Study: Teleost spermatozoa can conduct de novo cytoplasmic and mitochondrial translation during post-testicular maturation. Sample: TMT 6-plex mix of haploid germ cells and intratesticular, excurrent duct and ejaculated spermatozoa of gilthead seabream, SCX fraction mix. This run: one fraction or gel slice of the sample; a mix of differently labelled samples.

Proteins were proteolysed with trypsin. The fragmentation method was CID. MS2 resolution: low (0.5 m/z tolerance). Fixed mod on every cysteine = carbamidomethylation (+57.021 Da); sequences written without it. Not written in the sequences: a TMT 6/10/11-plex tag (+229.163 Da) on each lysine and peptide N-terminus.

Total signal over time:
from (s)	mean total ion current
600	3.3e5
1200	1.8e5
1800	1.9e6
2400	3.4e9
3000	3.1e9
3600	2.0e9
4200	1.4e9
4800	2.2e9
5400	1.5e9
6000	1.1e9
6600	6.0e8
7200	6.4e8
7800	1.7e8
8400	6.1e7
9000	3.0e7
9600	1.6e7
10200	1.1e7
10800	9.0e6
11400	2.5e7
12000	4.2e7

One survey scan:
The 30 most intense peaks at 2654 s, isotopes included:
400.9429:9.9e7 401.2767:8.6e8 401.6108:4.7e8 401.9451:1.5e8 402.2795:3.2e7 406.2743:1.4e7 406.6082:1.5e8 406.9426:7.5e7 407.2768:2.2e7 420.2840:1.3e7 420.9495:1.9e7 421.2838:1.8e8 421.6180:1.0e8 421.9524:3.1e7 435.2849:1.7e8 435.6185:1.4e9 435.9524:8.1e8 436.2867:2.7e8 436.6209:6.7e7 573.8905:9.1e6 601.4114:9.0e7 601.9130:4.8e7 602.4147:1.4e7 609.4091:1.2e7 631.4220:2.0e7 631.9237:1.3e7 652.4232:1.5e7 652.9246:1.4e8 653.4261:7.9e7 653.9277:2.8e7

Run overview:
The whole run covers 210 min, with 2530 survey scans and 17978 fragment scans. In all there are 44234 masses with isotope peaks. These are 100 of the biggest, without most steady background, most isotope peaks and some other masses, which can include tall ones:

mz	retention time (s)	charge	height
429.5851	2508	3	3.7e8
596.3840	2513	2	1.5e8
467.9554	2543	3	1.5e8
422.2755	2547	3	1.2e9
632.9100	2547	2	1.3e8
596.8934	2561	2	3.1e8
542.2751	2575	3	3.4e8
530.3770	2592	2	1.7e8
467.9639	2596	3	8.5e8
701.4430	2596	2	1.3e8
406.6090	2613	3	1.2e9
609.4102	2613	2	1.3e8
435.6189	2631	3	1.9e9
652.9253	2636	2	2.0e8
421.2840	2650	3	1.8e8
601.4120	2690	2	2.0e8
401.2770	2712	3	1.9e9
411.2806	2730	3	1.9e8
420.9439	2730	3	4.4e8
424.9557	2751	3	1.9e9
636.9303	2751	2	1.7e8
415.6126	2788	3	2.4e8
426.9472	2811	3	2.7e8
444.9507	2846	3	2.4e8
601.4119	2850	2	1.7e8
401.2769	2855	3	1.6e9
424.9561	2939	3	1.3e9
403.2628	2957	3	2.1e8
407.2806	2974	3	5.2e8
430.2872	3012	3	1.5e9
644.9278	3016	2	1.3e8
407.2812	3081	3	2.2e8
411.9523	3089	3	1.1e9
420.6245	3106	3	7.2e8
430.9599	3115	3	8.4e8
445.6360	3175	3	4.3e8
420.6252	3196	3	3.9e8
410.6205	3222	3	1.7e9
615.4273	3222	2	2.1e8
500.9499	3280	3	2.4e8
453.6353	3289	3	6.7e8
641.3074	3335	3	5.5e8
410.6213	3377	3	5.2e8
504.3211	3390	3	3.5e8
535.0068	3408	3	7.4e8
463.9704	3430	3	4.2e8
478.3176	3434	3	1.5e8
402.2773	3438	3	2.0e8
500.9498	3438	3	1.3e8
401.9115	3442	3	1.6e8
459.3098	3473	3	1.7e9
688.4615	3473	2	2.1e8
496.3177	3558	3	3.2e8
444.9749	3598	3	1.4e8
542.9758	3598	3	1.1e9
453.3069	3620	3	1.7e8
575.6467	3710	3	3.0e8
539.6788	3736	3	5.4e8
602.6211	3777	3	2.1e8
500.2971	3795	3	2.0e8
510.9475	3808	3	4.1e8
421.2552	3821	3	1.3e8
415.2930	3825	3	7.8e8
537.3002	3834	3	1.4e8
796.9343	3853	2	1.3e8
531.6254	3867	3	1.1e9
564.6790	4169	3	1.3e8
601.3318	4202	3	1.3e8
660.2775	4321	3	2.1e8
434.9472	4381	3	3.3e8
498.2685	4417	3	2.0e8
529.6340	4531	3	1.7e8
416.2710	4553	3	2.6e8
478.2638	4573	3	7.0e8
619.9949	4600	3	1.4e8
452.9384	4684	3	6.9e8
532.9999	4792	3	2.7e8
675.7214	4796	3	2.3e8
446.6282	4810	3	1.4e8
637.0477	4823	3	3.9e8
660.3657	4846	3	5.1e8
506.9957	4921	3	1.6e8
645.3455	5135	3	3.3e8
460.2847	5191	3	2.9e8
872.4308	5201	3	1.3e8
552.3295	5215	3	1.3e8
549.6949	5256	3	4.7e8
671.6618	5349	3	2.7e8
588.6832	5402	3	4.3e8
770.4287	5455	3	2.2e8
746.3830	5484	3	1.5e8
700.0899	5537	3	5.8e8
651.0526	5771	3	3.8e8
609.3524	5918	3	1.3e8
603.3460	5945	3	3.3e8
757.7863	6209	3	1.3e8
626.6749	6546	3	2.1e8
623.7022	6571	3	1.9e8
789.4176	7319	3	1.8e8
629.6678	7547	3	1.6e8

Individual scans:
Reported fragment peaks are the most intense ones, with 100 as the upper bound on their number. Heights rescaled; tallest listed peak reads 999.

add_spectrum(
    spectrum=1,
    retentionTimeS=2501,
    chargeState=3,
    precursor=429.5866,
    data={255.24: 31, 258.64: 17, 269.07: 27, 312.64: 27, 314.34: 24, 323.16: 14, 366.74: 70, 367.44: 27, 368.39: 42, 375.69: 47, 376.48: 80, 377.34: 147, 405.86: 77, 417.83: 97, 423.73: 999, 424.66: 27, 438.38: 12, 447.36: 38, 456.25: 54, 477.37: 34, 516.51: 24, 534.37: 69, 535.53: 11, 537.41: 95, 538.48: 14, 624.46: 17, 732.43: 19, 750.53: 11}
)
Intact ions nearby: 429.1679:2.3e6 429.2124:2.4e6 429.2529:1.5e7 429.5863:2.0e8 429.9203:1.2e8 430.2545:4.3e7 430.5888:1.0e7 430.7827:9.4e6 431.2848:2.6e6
Possible sequences: {"HAVSEGTK": "secure, 99%"}
Explained peaks:
376.48 y1
477.37 y2
534.37 y3
750.53 y5
375.69 y5++
438.38 b2
537.41 b3
624.46 b4
377.34 b5++
405.86 b6++
456.25 b7++
366.74 y5-H2O++
368.39 b5-H2O++
447.36 b7-H2O++
423.73 precursor-H2O+++
535.53 y3 M+1
538.48 b3 M+1

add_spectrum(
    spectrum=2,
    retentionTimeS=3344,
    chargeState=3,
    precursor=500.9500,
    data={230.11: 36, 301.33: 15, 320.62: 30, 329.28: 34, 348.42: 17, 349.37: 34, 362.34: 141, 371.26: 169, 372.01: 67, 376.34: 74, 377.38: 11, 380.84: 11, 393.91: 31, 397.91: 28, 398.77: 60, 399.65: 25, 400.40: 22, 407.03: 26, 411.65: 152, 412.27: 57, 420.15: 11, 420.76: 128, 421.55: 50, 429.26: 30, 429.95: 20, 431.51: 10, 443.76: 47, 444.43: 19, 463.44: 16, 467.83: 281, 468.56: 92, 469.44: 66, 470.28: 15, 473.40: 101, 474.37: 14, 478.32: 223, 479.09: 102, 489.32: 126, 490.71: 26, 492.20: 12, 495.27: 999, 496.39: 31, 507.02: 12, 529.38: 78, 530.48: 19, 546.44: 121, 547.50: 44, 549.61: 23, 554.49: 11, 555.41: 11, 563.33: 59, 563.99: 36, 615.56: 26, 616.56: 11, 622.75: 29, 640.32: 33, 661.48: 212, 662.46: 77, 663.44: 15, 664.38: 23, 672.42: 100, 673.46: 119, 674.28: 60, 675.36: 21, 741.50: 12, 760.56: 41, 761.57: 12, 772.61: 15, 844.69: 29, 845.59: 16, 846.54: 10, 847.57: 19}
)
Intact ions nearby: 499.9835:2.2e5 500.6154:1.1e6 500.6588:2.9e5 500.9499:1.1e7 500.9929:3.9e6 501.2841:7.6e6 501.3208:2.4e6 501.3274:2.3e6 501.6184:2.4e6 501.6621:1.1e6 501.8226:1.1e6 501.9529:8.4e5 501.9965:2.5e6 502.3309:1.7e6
Possible sequences: {"GSEHTVN[Deamidated]GIK": "secure, 99%"}
Explained peaks:
376.34 y1
489.32 y2
546.44 y3
661.48 y4
760.56 y5
640.32 b4
371.26 b5++
420.76 b6++
478.32 b7++
563.33 b9++
362.34 b5-H2O++
495.27 precursor-H2O+++
377.38 y1 M+1
547.50 y3 M+1
662.46 y4 M+1
761.57 y5 M+1

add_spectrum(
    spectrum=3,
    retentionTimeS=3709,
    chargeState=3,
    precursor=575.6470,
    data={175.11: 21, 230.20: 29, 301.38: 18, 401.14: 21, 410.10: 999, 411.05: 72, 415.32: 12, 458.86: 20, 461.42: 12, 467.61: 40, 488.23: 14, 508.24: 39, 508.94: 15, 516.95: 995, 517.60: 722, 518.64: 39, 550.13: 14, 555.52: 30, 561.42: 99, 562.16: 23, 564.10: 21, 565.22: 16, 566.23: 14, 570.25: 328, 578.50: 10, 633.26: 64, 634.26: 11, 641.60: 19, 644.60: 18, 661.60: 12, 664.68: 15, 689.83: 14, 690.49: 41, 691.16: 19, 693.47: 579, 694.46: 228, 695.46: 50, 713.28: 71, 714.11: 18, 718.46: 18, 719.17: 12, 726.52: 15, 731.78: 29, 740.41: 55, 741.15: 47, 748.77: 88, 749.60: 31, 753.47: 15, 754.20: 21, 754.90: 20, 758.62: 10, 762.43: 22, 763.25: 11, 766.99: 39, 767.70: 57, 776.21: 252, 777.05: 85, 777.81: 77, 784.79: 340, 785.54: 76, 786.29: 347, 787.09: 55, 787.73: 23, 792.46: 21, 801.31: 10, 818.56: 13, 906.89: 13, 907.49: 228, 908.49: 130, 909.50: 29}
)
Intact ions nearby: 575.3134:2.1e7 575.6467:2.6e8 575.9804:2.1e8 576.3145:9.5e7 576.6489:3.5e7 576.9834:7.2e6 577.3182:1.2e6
Possible sequences: {"AGGYDVDKNTAR": "secure, 99%"}
Explained peaks:
175.11 y1
410.10 y5++
516.95 y7++
693.47 b5
792.46 b6
907.49 b7
740.41 b10++
776.21 b11++
694.46 b5 M+1
908.49 b7 M+1

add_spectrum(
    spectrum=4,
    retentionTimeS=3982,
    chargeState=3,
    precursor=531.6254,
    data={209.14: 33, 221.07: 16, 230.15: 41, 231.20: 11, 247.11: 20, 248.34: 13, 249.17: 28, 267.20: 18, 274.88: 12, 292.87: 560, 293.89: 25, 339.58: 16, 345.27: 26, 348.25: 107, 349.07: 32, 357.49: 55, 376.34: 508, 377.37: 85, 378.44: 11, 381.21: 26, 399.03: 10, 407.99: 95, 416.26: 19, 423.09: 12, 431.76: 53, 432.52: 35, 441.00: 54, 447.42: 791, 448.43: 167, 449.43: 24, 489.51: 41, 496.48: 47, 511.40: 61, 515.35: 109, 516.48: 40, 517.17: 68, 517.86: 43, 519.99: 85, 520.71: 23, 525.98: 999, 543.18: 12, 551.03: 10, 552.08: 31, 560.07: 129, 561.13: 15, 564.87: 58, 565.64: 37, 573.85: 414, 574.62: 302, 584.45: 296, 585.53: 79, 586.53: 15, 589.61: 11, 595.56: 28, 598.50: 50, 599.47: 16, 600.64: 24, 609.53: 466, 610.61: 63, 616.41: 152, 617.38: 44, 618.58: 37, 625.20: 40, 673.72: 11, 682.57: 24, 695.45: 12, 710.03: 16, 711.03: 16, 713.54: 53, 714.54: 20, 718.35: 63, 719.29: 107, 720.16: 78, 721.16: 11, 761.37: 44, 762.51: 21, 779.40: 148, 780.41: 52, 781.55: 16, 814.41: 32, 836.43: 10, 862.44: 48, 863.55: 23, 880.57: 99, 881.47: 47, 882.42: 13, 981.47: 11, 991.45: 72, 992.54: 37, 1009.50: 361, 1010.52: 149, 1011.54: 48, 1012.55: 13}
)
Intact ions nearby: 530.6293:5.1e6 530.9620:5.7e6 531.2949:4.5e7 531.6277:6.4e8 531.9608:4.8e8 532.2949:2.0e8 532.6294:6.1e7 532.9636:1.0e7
Possible sequences: {"DAVTYTEHAK": "secure, 99%"}
Explained peaks:
376.34 y1
447.42 y2
584.45 y3
292.87 y3++
713.54 y4
407.99 y5++
489.51 y6++
345.27 b1
515.35 b3
616.41 b4
779.40 b5
880.57 b6
1009.50 b7
573.85 b8++
609.53 b9++
525.98 precursor-H2O+++
377.37 y1 M+1
448.43 y2 M+1
516.48 b3 M+1
585.53 y3 M+1
617.38 b4 M+1
714.54 y4 M+1
780.41 b5 M+1
881.47 b6 M+1
1010.52 b7 M+1

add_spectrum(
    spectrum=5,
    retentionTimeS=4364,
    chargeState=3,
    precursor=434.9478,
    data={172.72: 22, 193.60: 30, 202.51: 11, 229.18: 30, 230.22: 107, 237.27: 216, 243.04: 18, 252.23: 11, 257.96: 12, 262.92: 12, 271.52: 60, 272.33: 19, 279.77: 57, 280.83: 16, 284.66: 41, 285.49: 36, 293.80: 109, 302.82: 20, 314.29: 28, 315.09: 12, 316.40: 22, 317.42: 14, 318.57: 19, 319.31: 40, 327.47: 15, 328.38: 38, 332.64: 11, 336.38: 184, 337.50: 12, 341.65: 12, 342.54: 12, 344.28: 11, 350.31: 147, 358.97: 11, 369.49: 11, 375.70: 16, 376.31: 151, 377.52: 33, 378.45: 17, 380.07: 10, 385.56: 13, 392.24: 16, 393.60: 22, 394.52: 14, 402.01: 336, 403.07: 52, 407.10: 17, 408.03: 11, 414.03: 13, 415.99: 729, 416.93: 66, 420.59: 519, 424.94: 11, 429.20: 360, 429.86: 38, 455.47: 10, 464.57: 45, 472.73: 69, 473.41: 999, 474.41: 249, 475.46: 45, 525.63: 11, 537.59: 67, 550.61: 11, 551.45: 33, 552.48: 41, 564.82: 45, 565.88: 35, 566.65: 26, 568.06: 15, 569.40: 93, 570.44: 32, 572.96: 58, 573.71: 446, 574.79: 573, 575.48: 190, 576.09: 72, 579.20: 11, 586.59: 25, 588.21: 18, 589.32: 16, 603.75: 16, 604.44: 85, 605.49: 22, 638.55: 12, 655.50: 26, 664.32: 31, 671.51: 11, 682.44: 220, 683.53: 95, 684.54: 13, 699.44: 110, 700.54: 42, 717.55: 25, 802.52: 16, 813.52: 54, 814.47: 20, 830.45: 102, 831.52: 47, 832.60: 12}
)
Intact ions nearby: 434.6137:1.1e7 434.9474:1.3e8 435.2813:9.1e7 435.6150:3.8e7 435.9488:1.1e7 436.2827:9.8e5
Possible sequences: {"RVTIMPK": "probable, 95%"}
Explained peaks:
376.31 y1
473.41 y2
237.27 y2++
604.44 y3
717.55 y4
293.80 b3++
699.44 b4
350.31 b4++
830.45 b5
415.99 b5++
569.40 b3-NH3
682.44 b4-NH3
813.52 b5-NH3
429.20 precursor-H2O+++
474.41 y2 M+1
570.44 b3-NH3 M+1
605.49 y3 M+1
683.53 b4-NH3 M+1
700.54 b4 M+1
814.47 b5-NH3 M+1
831.52 b5 M+1

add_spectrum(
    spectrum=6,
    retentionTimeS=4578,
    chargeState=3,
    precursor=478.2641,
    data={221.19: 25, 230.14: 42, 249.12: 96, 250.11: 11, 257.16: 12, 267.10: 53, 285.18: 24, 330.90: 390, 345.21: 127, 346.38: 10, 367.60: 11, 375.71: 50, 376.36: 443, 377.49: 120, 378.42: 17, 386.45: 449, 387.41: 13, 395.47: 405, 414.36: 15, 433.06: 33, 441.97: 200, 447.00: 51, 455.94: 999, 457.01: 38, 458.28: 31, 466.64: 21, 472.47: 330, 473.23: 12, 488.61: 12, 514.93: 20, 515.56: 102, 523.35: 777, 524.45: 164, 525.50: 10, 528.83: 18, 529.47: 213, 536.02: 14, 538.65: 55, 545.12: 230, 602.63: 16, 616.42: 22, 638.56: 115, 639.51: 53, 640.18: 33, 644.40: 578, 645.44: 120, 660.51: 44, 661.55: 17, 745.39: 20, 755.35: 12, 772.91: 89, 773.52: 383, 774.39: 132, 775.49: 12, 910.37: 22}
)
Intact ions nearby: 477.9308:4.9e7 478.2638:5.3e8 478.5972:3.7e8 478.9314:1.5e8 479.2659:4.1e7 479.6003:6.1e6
Possible sequences: {"DLGEEHFK": "secure, 99%"}
Explained peaks:
376.36 y1
523.35 y2
660.51 y3
330.90 y3++
395.47 y4++
545.12 y7++
345.21 b1
458.28 b2
644.40 b4
773.52 b5
910.37 b6
455.94 b6++
529.47 b7++
472.47 precursor-H2O+++
377.49 y1 M+1
524.45 y2 M+1
645.44 b4 M+1
661.55 y3 M+1
774.39 b5 M+1

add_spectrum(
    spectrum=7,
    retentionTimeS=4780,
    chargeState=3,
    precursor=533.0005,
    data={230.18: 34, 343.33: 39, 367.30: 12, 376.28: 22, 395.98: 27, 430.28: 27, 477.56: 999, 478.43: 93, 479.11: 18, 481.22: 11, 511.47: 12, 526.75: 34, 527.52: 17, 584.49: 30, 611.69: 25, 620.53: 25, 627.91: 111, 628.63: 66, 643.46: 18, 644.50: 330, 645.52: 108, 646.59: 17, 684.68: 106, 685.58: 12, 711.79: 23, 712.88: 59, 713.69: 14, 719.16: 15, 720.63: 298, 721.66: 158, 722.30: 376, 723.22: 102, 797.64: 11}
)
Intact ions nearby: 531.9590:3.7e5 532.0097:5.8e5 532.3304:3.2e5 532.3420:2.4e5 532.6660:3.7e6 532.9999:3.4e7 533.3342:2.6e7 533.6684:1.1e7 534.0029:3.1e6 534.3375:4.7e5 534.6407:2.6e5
Possible sequences: {"LSVDYGKK": "secure, 99%"}
Explained peaks:
376.28 y1
477.56 y4++
584.49 y6++
627.91 y7++
343.33 b1
430.28 b2
644.50 b4
611.69 b7++
645.52 b4 M+1

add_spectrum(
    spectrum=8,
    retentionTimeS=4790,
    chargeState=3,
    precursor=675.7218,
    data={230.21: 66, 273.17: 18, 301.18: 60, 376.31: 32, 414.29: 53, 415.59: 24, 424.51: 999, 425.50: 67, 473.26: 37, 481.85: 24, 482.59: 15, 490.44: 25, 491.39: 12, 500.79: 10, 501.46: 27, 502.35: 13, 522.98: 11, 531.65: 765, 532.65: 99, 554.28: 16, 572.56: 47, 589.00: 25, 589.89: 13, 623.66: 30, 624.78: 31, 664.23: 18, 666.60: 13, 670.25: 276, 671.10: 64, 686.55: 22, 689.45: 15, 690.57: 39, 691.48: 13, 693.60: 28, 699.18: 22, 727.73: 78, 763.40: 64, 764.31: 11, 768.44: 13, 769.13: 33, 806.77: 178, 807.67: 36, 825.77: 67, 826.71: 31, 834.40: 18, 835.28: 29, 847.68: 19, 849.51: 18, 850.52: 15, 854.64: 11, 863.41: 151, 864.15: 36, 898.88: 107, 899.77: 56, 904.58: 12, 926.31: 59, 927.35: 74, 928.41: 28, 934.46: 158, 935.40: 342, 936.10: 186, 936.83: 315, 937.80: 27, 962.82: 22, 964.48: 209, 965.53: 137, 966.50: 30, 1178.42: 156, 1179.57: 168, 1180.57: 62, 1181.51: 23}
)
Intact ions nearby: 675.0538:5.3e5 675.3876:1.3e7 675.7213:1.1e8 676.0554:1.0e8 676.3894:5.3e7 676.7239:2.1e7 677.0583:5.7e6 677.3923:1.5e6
Possible sequences: {"ALSAGGYDVDKNK": "secure, 99%"}
Explained peaks:
376.31 y1
490.44 y2
424.51 y3++
481.85 y4++
589.00 y6++
806.77 y11++
863.41 y12++
301.18 b1
414.29 b2
501.46 b3
686.55 b6
964.48 b8
1178.42 b10
965.53 b8 M+1

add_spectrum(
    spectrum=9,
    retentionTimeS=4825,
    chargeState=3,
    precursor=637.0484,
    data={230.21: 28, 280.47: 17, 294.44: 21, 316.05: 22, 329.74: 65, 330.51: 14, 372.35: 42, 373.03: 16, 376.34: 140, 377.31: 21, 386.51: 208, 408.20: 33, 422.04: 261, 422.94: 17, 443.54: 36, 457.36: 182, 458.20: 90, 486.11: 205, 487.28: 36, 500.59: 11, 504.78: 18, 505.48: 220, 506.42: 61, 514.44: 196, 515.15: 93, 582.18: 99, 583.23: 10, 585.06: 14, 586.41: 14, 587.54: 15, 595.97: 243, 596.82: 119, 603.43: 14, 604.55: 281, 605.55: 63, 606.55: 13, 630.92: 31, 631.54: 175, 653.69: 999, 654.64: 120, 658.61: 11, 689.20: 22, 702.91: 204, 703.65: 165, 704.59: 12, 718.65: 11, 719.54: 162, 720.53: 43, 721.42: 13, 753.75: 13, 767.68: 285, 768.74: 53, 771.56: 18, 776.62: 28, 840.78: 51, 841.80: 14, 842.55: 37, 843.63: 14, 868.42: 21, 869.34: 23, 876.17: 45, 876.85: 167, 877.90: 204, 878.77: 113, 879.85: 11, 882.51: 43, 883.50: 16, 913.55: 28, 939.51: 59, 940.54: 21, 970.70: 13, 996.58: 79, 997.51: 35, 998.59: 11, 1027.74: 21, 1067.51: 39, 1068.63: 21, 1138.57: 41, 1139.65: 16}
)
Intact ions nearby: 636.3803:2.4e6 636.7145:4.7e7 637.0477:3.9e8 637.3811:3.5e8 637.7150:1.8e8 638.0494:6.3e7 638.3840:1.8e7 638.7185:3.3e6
Possible sequences: {"KALAAGGYDVEK": "secure, 99%"}
Explained peaks:
376.34 y1
505.48 y2
604.55 y3
719.54 y4
882.51 y5
939.51 y6
996.58 y7
1067.51 y8
1138.57 y9
386.51 b3++
842.55 b4
422.04 b4++
913.55 b5
457.36 b5++
486.11 b6++
1027.74 b7
514.44 b7++
595.97 b8++
653.69 b9++
702.91 b10++
767.68 b11++
631.54 precursor-H2O+++
377.31 y1 M+1
506.42 y2 M+1
605.55 y3 M+1
720.53 y4 M+1
843.63 b4 M+1
883.50 y5 M+1
940.54 y6 M+1
997.51 y7 M+1
1068.63 y8 M+1
1139.65 y9 M+1

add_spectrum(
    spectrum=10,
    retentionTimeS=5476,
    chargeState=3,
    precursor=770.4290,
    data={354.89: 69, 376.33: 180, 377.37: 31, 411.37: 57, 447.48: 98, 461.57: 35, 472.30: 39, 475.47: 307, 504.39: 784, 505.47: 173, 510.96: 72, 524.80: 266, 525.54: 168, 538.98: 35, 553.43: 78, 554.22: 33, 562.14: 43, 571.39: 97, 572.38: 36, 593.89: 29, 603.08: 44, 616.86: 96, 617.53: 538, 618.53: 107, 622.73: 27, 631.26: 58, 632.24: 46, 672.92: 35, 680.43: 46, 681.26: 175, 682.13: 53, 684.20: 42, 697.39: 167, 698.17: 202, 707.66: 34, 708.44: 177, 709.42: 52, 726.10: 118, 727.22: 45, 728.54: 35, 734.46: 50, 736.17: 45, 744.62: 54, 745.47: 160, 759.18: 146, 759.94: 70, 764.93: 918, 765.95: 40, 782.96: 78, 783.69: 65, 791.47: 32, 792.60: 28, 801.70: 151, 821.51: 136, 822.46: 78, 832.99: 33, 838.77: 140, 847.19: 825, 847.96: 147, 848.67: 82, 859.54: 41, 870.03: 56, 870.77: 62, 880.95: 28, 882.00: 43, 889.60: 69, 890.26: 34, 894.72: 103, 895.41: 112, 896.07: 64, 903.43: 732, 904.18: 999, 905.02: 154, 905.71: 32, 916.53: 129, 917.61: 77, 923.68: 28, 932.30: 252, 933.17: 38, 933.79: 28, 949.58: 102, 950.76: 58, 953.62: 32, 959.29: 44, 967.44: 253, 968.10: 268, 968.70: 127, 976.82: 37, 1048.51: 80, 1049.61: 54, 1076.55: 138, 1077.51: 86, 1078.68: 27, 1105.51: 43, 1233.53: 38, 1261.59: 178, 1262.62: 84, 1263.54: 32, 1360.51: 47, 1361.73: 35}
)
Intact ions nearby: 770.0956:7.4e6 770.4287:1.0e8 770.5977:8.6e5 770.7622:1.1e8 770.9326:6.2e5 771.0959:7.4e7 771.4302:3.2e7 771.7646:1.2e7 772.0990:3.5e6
Possible sequences: {"EIVHIQVGQCGNQIGAK": "secure, 99%"}
Explained peaks:
376.33 y1
447.48 y2
504.39 y3
745.47 y5
859.54 y6
916.53 y7
1076.55 y8
538.98 y8++
1261.59 y10
681.26 y11++
801.70 y13++
870.03 y14++
472.30 b2
571.39 b3
708.44 b4
821.51 b5
949.58 b6
475.47 b6++
524.80 b7++
697.39 b10++
726.10 b11++
782.96 b12++
847.19 b13++
903.43 b14++
932.30 b15++
967.44 b16++
894.72 b14-H2O++
617.53 y4 or b9++
377.37 y1 M+1
505.47 y3 M+1
572.38 b3 M+1
709.42 b4 M+1
822.46 b5 M+1
917.61 y7 M+1
950.76 b6 M+1
1077.51 y8 M+1
1262.62 y10 M+1

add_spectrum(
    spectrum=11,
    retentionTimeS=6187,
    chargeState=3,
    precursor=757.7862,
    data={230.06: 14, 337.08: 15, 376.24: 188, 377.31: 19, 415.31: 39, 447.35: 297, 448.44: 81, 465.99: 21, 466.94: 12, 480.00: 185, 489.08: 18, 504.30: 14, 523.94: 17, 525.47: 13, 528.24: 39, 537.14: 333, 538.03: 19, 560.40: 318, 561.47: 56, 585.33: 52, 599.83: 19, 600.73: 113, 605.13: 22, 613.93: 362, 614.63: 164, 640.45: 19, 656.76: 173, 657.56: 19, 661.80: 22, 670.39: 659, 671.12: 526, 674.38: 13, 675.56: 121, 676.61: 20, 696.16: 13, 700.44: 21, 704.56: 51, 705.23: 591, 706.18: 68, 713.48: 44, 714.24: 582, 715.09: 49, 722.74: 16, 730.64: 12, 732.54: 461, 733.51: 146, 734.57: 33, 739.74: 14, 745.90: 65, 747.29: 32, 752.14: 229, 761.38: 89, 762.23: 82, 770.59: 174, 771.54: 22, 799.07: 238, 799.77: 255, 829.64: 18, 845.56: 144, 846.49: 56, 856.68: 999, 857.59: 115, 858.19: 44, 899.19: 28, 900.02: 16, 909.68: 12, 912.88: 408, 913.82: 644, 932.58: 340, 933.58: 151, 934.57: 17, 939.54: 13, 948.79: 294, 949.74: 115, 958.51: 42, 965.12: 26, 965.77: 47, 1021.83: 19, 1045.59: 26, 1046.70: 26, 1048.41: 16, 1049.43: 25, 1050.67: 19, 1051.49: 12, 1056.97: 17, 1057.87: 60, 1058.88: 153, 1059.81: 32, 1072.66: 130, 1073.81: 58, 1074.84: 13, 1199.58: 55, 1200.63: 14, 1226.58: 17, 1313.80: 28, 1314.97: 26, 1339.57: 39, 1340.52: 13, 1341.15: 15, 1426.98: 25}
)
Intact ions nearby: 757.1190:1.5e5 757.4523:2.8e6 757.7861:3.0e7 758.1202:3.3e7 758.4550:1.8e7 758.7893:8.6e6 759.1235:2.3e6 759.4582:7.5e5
Possible sequences: {"IKEENPGISIGDIAK": "secure, 99%"}
Explained peaks:
376.24 y1
447.35 y2
560.40 y3
675.56 y4
732.54 y5
845.56 y6
932.58 y7
1045.59 y8
600.73 y10++
1313.80 y11
965.12 y14++
700.44 b2
415.31 b3++
958.51 b4
480.00 b4++
1072.66 b5
537.14 b5++
585.33 b6++
613.93 b7++
670.39 b8++
1426.98 b9
714.24 b9++
770.59 b10++
799.07 b11++
856.68 b12++
912.88 b13++
948.79 b14++
705.23 b9-H2O++
761.38 b10-H2O++
752.14 precursor-H2O+++
377.31 y1 M+1
448.44 y2 M+1
561.47 y3 M+1
676.61 y4 M+1
733.51 y5 M+1
846.49 y6 M+1
933.58 y7 M+1
1073.81 b5 M+1
1314.97 y11 M+1

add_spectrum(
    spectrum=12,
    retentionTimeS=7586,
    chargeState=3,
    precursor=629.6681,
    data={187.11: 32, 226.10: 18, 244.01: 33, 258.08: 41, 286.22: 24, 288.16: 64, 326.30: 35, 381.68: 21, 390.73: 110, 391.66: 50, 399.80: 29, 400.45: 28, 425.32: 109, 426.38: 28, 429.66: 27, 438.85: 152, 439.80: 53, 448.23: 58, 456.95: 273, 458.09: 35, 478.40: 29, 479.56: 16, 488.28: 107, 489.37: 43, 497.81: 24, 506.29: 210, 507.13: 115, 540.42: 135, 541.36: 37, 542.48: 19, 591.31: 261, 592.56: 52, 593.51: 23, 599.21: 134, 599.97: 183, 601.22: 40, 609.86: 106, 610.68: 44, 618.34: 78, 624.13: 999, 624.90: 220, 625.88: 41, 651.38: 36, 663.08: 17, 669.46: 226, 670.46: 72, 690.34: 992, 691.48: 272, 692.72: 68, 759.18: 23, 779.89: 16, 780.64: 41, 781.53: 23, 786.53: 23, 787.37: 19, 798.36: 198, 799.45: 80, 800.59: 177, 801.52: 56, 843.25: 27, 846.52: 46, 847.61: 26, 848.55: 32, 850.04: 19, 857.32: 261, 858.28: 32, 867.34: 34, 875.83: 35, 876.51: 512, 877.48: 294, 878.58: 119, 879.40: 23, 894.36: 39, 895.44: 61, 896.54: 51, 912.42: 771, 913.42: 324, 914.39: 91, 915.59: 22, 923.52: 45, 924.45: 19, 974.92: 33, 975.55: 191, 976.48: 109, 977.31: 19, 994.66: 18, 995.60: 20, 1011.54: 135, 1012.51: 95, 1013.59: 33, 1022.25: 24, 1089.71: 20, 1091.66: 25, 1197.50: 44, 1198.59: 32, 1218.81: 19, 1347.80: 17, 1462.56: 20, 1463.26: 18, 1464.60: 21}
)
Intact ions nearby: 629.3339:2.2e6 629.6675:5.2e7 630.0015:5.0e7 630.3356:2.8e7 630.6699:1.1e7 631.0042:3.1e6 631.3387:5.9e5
Possible sequences: {"TFLVWVNEEDHLR": "secure, 99%"}
Explained peaks:
288.16 y2
425.32 y3
540.42 y4
669.46 y5
798.36 y6
912.42 y7
456.95 y7++
1011.54 y8
506.29 y8++
1197.50 y9
599.21 y9++
478.40 b2
591.31 b3
690.34 b4
876.51 b5
438.85 b5++
975.55 b6
488.28 b6++
1089.71 b7
1218.81 b8
609.86 b8++
1347.80 b9
800.59 b11++
857.32 b12++
651.38 y5-H2O
390.73 y6-H2O++
426.38 y3 M+1
541.36 y4 M+1
670.46 y5 M+1
691.48 b4 M+1
799.45 y6 M+1
877.48 b5 M+1
913.42 y7 M+1
976.48 b6 M+1
1012.51 y8 M+1
1198.59 y9 M+1

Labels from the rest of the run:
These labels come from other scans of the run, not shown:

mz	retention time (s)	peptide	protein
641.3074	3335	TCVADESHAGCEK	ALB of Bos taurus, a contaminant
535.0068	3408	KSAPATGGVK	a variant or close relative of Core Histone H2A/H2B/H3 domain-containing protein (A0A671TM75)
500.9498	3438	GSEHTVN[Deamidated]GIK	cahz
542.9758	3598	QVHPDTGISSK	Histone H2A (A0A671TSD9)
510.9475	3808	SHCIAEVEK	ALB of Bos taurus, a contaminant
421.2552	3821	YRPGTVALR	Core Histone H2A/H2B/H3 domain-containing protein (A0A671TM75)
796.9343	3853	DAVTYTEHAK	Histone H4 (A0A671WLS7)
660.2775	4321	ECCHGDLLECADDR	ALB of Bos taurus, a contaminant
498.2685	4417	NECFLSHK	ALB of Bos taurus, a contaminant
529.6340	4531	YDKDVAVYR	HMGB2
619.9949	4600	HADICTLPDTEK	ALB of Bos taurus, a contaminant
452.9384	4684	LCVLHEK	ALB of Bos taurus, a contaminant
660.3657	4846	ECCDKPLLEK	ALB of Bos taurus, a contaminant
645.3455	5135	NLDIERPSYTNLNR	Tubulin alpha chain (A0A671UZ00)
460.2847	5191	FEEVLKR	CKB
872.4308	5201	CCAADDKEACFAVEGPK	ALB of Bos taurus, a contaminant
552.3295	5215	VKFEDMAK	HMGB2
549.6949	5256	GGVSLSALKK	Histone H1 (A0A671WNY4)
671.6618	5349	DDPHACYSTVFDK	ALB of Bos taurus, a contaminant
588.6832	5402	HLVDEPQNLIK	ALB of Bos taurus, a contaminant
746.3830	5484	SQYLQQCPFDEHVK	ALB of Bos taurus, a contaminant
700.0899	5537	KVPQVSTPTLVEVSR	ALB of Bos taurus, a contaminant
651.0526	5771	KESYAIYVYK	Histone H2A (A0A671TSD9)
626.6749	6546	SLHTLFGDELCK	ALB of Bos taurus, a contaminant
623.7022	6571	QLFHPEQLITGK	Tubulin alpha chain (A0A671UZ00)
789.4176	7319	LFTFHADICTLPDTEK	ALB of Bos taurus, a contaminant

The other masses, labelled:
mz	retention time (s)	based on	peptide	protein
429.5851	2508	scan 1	HAVSEGTK	Histone H2A (A0A671TSD9)
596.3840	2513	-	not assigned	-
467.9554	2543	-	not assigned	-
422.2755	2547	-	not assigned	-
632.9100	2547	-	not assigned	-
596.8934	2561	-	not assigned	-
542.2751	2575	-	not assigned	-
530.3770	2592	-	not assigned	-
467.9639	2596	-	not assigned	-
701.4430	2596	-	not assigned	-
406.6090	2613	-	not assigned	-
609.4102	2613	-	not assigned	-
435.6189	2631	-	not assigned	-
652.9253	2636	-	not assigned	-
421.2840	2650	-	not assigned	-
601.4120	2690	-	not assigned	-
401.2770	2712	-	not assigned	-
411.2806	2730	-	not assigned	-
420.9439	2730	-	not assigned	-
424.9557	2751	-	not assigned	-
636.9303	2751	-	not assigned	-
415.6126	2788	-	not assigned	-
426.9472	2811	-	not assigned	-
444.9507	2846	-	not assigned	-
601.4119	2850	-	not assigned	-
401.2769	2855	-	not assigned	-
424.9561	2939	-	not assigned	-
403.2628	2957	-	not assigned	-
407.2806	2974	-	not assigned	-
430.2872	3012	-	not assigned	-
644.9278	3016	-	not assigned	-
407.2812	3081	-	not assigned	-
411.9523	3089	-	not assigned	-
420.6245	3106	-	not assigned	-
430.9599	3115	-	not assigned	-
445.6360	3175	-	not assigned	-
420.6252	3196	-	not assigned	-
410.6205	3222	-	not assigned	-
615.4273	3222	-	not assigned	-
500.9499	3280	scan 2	GSEHTVN[Deamidated]GIK	cahz
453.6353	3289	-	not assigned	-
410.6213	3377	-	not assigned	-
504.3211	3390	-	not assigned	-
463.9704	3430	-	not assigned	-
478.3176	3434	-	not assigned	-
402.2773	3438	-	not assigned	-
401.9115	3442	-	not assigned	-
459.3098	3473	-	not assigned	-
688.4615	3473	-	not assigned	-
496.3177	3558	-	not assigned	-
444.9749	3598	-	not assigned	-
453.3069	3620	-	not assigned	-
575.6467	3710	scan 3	AGGYDVDKNTAR	H15 domain-containing protein (A0A671TSE9)
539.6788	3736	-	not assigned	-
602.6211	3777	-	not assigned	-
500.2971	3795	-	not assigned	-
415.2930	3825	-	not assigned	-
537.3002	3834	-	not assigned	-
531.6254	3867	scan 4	DAVTYTEHAK	Histone H4 (A0A671WLS7)
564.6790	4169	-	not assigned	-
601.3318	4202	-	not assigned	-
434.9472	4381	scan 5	RVTIMPK	Core Histone H2A/H2B/H3 domain-containing protein (A0A671TM75)
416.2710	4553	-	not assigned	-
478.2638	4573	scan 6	DLGEEHFK	ALB of Bos taurus, a contaminant
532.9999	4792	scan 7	LSVDYGKK	Tubulin alpha chain (A0A671UZ00)
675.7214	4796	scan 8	ALSAGGYDVDKNK	Histone H1 (A0A671TIL1)
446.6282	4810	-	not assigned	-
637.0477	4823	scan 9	KALAAGGYDVEK	Histone H1 (A0A671WNY4)
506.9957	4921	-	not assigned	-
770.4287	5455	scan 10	EIVHIQVGQCGNQIGAK	a variant or close relative of tubb2b
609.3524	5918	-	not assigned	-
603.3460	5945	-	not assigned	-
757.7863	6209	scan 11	IKEENPGISIGDIAK	HMGB2
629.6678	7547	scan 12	TFLVWVNEEDHLR	CKB

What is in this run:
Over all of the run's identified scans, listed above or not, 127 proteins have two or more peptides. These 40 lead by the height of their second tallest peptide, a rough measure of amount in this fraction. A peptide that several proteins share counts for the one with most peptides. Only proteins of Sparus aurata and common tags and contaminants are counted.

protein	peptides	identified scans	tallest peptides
Histone H4 (A0A671WLS7)	10	756	1.1e9 1.1e9 1.1e8
Albumin (ALB, P02769, Bos taurus), a common contaminant	38	1844	7.0e8 6.9e8 5.8e8
Histone H1 (A0A671WNY4)	9	87	4.7e8 3.9e8 5.1e7
Histone H2A (A0A671TSD9)	11	495	1.1e9 3.8e8 3.7e8
Core Histone H2A/H2B/H3 domain-containing protein (A0A671TM75)	11	94	7.4e8 3.3e8 1.3e8
Tubulin alpha chain (LOC115585219, A0A671UZ00)	9	316	3.3e8 2.7e8 1.9e8
creatine kinase (CKB, A0A671XBF3)	10	249	2.9e8 1.6e8 8.8e7
High mobility group protein B2 (HMGB2, A0A671UQI4)	9	66	1.7e8 1.3e8 1.3e8
Keratin, type II cytoskeletal 1 (KRT1, P04264, Homo sapiens), a common contaminant	9	35	5.7e7 5.7e7 1.9e7
Histone H1 (A0A671VCQ7)	3	15	1.0e8 5.6e7 0
Calmodulin 2a (phosphorylase kinase, delta) (CALM2, A0A671V5J7)	4	29	6.7e7 5.3e7 5.1e7
Keratin, type I cytoskeletal 10 (KRT10, P13645, Homo sapiens), a common contaminant	5	29	1.1e8 5.0e7 4.8e6
Adenylate kinase isoenzyme 1 (AK1, A0A671VBF9)	4	15	5.6e7 3.9e7 2.8e7
Heat shock protein 8 (HSPA8, A0A671U983)	8	41	5.0e7 3.8e7 2.1e7
Tubulin beta chain (A0A671YHJ9)	7	147	4.8e7 3.7e7 1.9e7
Superoxide dismutase [Cu-Zn] (Cu-Zn-SOD, M9NZV8)	2	15	9.0e7 3.7e7
Histone H1 (A0A671TIL1)	3	10	2.3e8 3.6e7 1.3e7
Carbonic anhydrase (cahz, A0A671VMP8)	9	193	2.4e8 3.2e7 2.3e7
ADP/ATP translocase (si:dkey-251i10.1, A0A671YVT8)	4	13	4.5e7 3.1e7 4.5e6
Transitional endoplasmic reticulum ATPase (VCP, A0A671VWG5)	9	65	4.1e7 2.8e7 2.7e7
Mitochondria-eating protein (SPATA18, A0A671YB77)	6	38	3.4e7 2.8e7 1.8e7
H15 domain-containing protein (LOC115593594, A0A671TSE9)	3	23	3.0e8 2.7e7 9.4e6
Heat shock protein 90, alpha (cytosolic), class B member 1 (HSP90AB1, A0A671UEE4)	4	11	2.7e7 2.6e7 7.2e6
Actin gamma 1 (actb2, A0A671WC55)	3	22	2.9e7 2.5e7 1.1e7
ATP synthase subunit beta (ATP5F1B, A0A671YXY2)	3	19	3.5e7 2.1e7 3.1e6
5'-nucleotidase (NT5C3B, A0A671XPD1)	5	14	2.5e7 2.1e7 2.0e7
Tektin (tekt1, A0A671Y4Y0)	4	13	2.5e7 2.0e7 1.6e7
Dynein axonemal heavy chain 8 (DNAH8, A0A671YVZ2)	23	76	2.4e7 1.8e7 1.3e7
Peroxiredoxin-1 (prdx2, A0A671XQC7)	3	13	2.2e7 1.8e7 1.3e7
Cilia- and flagella-associated protein 45 (CFAP45, A0A671V5D7)	5	8	1.9e7 1.8e7 1.6e7
Trypsin (P00761, Sus scrofa), a common contaminant	4	81	8.8e7 1.6e7 1.3e7
Atlastin 3 (ATL3, A0A671UIP9)	5	16	1.8e7 1.6e7 1.1e7
Keratin, type II cytoskeletal 2 epidermal (KRT2, P35908, Homo sapiens), a common contaminant	4	13	8.8e7 1.6e7 6.3e6
Tektin (TEKT2, A0A671Z047)	3	13	1.9e7 1.6e7 4.2e6
ATP synthase subunit alpha (ATP5F1A, A0A671TPX6)	2	11	2.9e7 1.6e7
Nucleoside diphosphate kinase (LOC115571334, A0A671VSM6)	3	14	1.5e7 1.5e7 9.6e6
Outer dynein arm docking complex subunit 3 (odad3, A0A671XJX7)	4	12	2.2e7 1.4e7 1.2e7
Choline transporter-like protein (SLC44A5, A0A671UY88)	3	8	2.0e7 1.4e7 4.6e6
Elongation factor 1-alpha (LOC115578802, A0A671YVJ2)	2	10	1.5e7 1.3e7
Outer dynein arm docking complex subunit 2 (ODAD2, A0A671YSG6)	9	25	3.0e7 1.2e7 4.9e6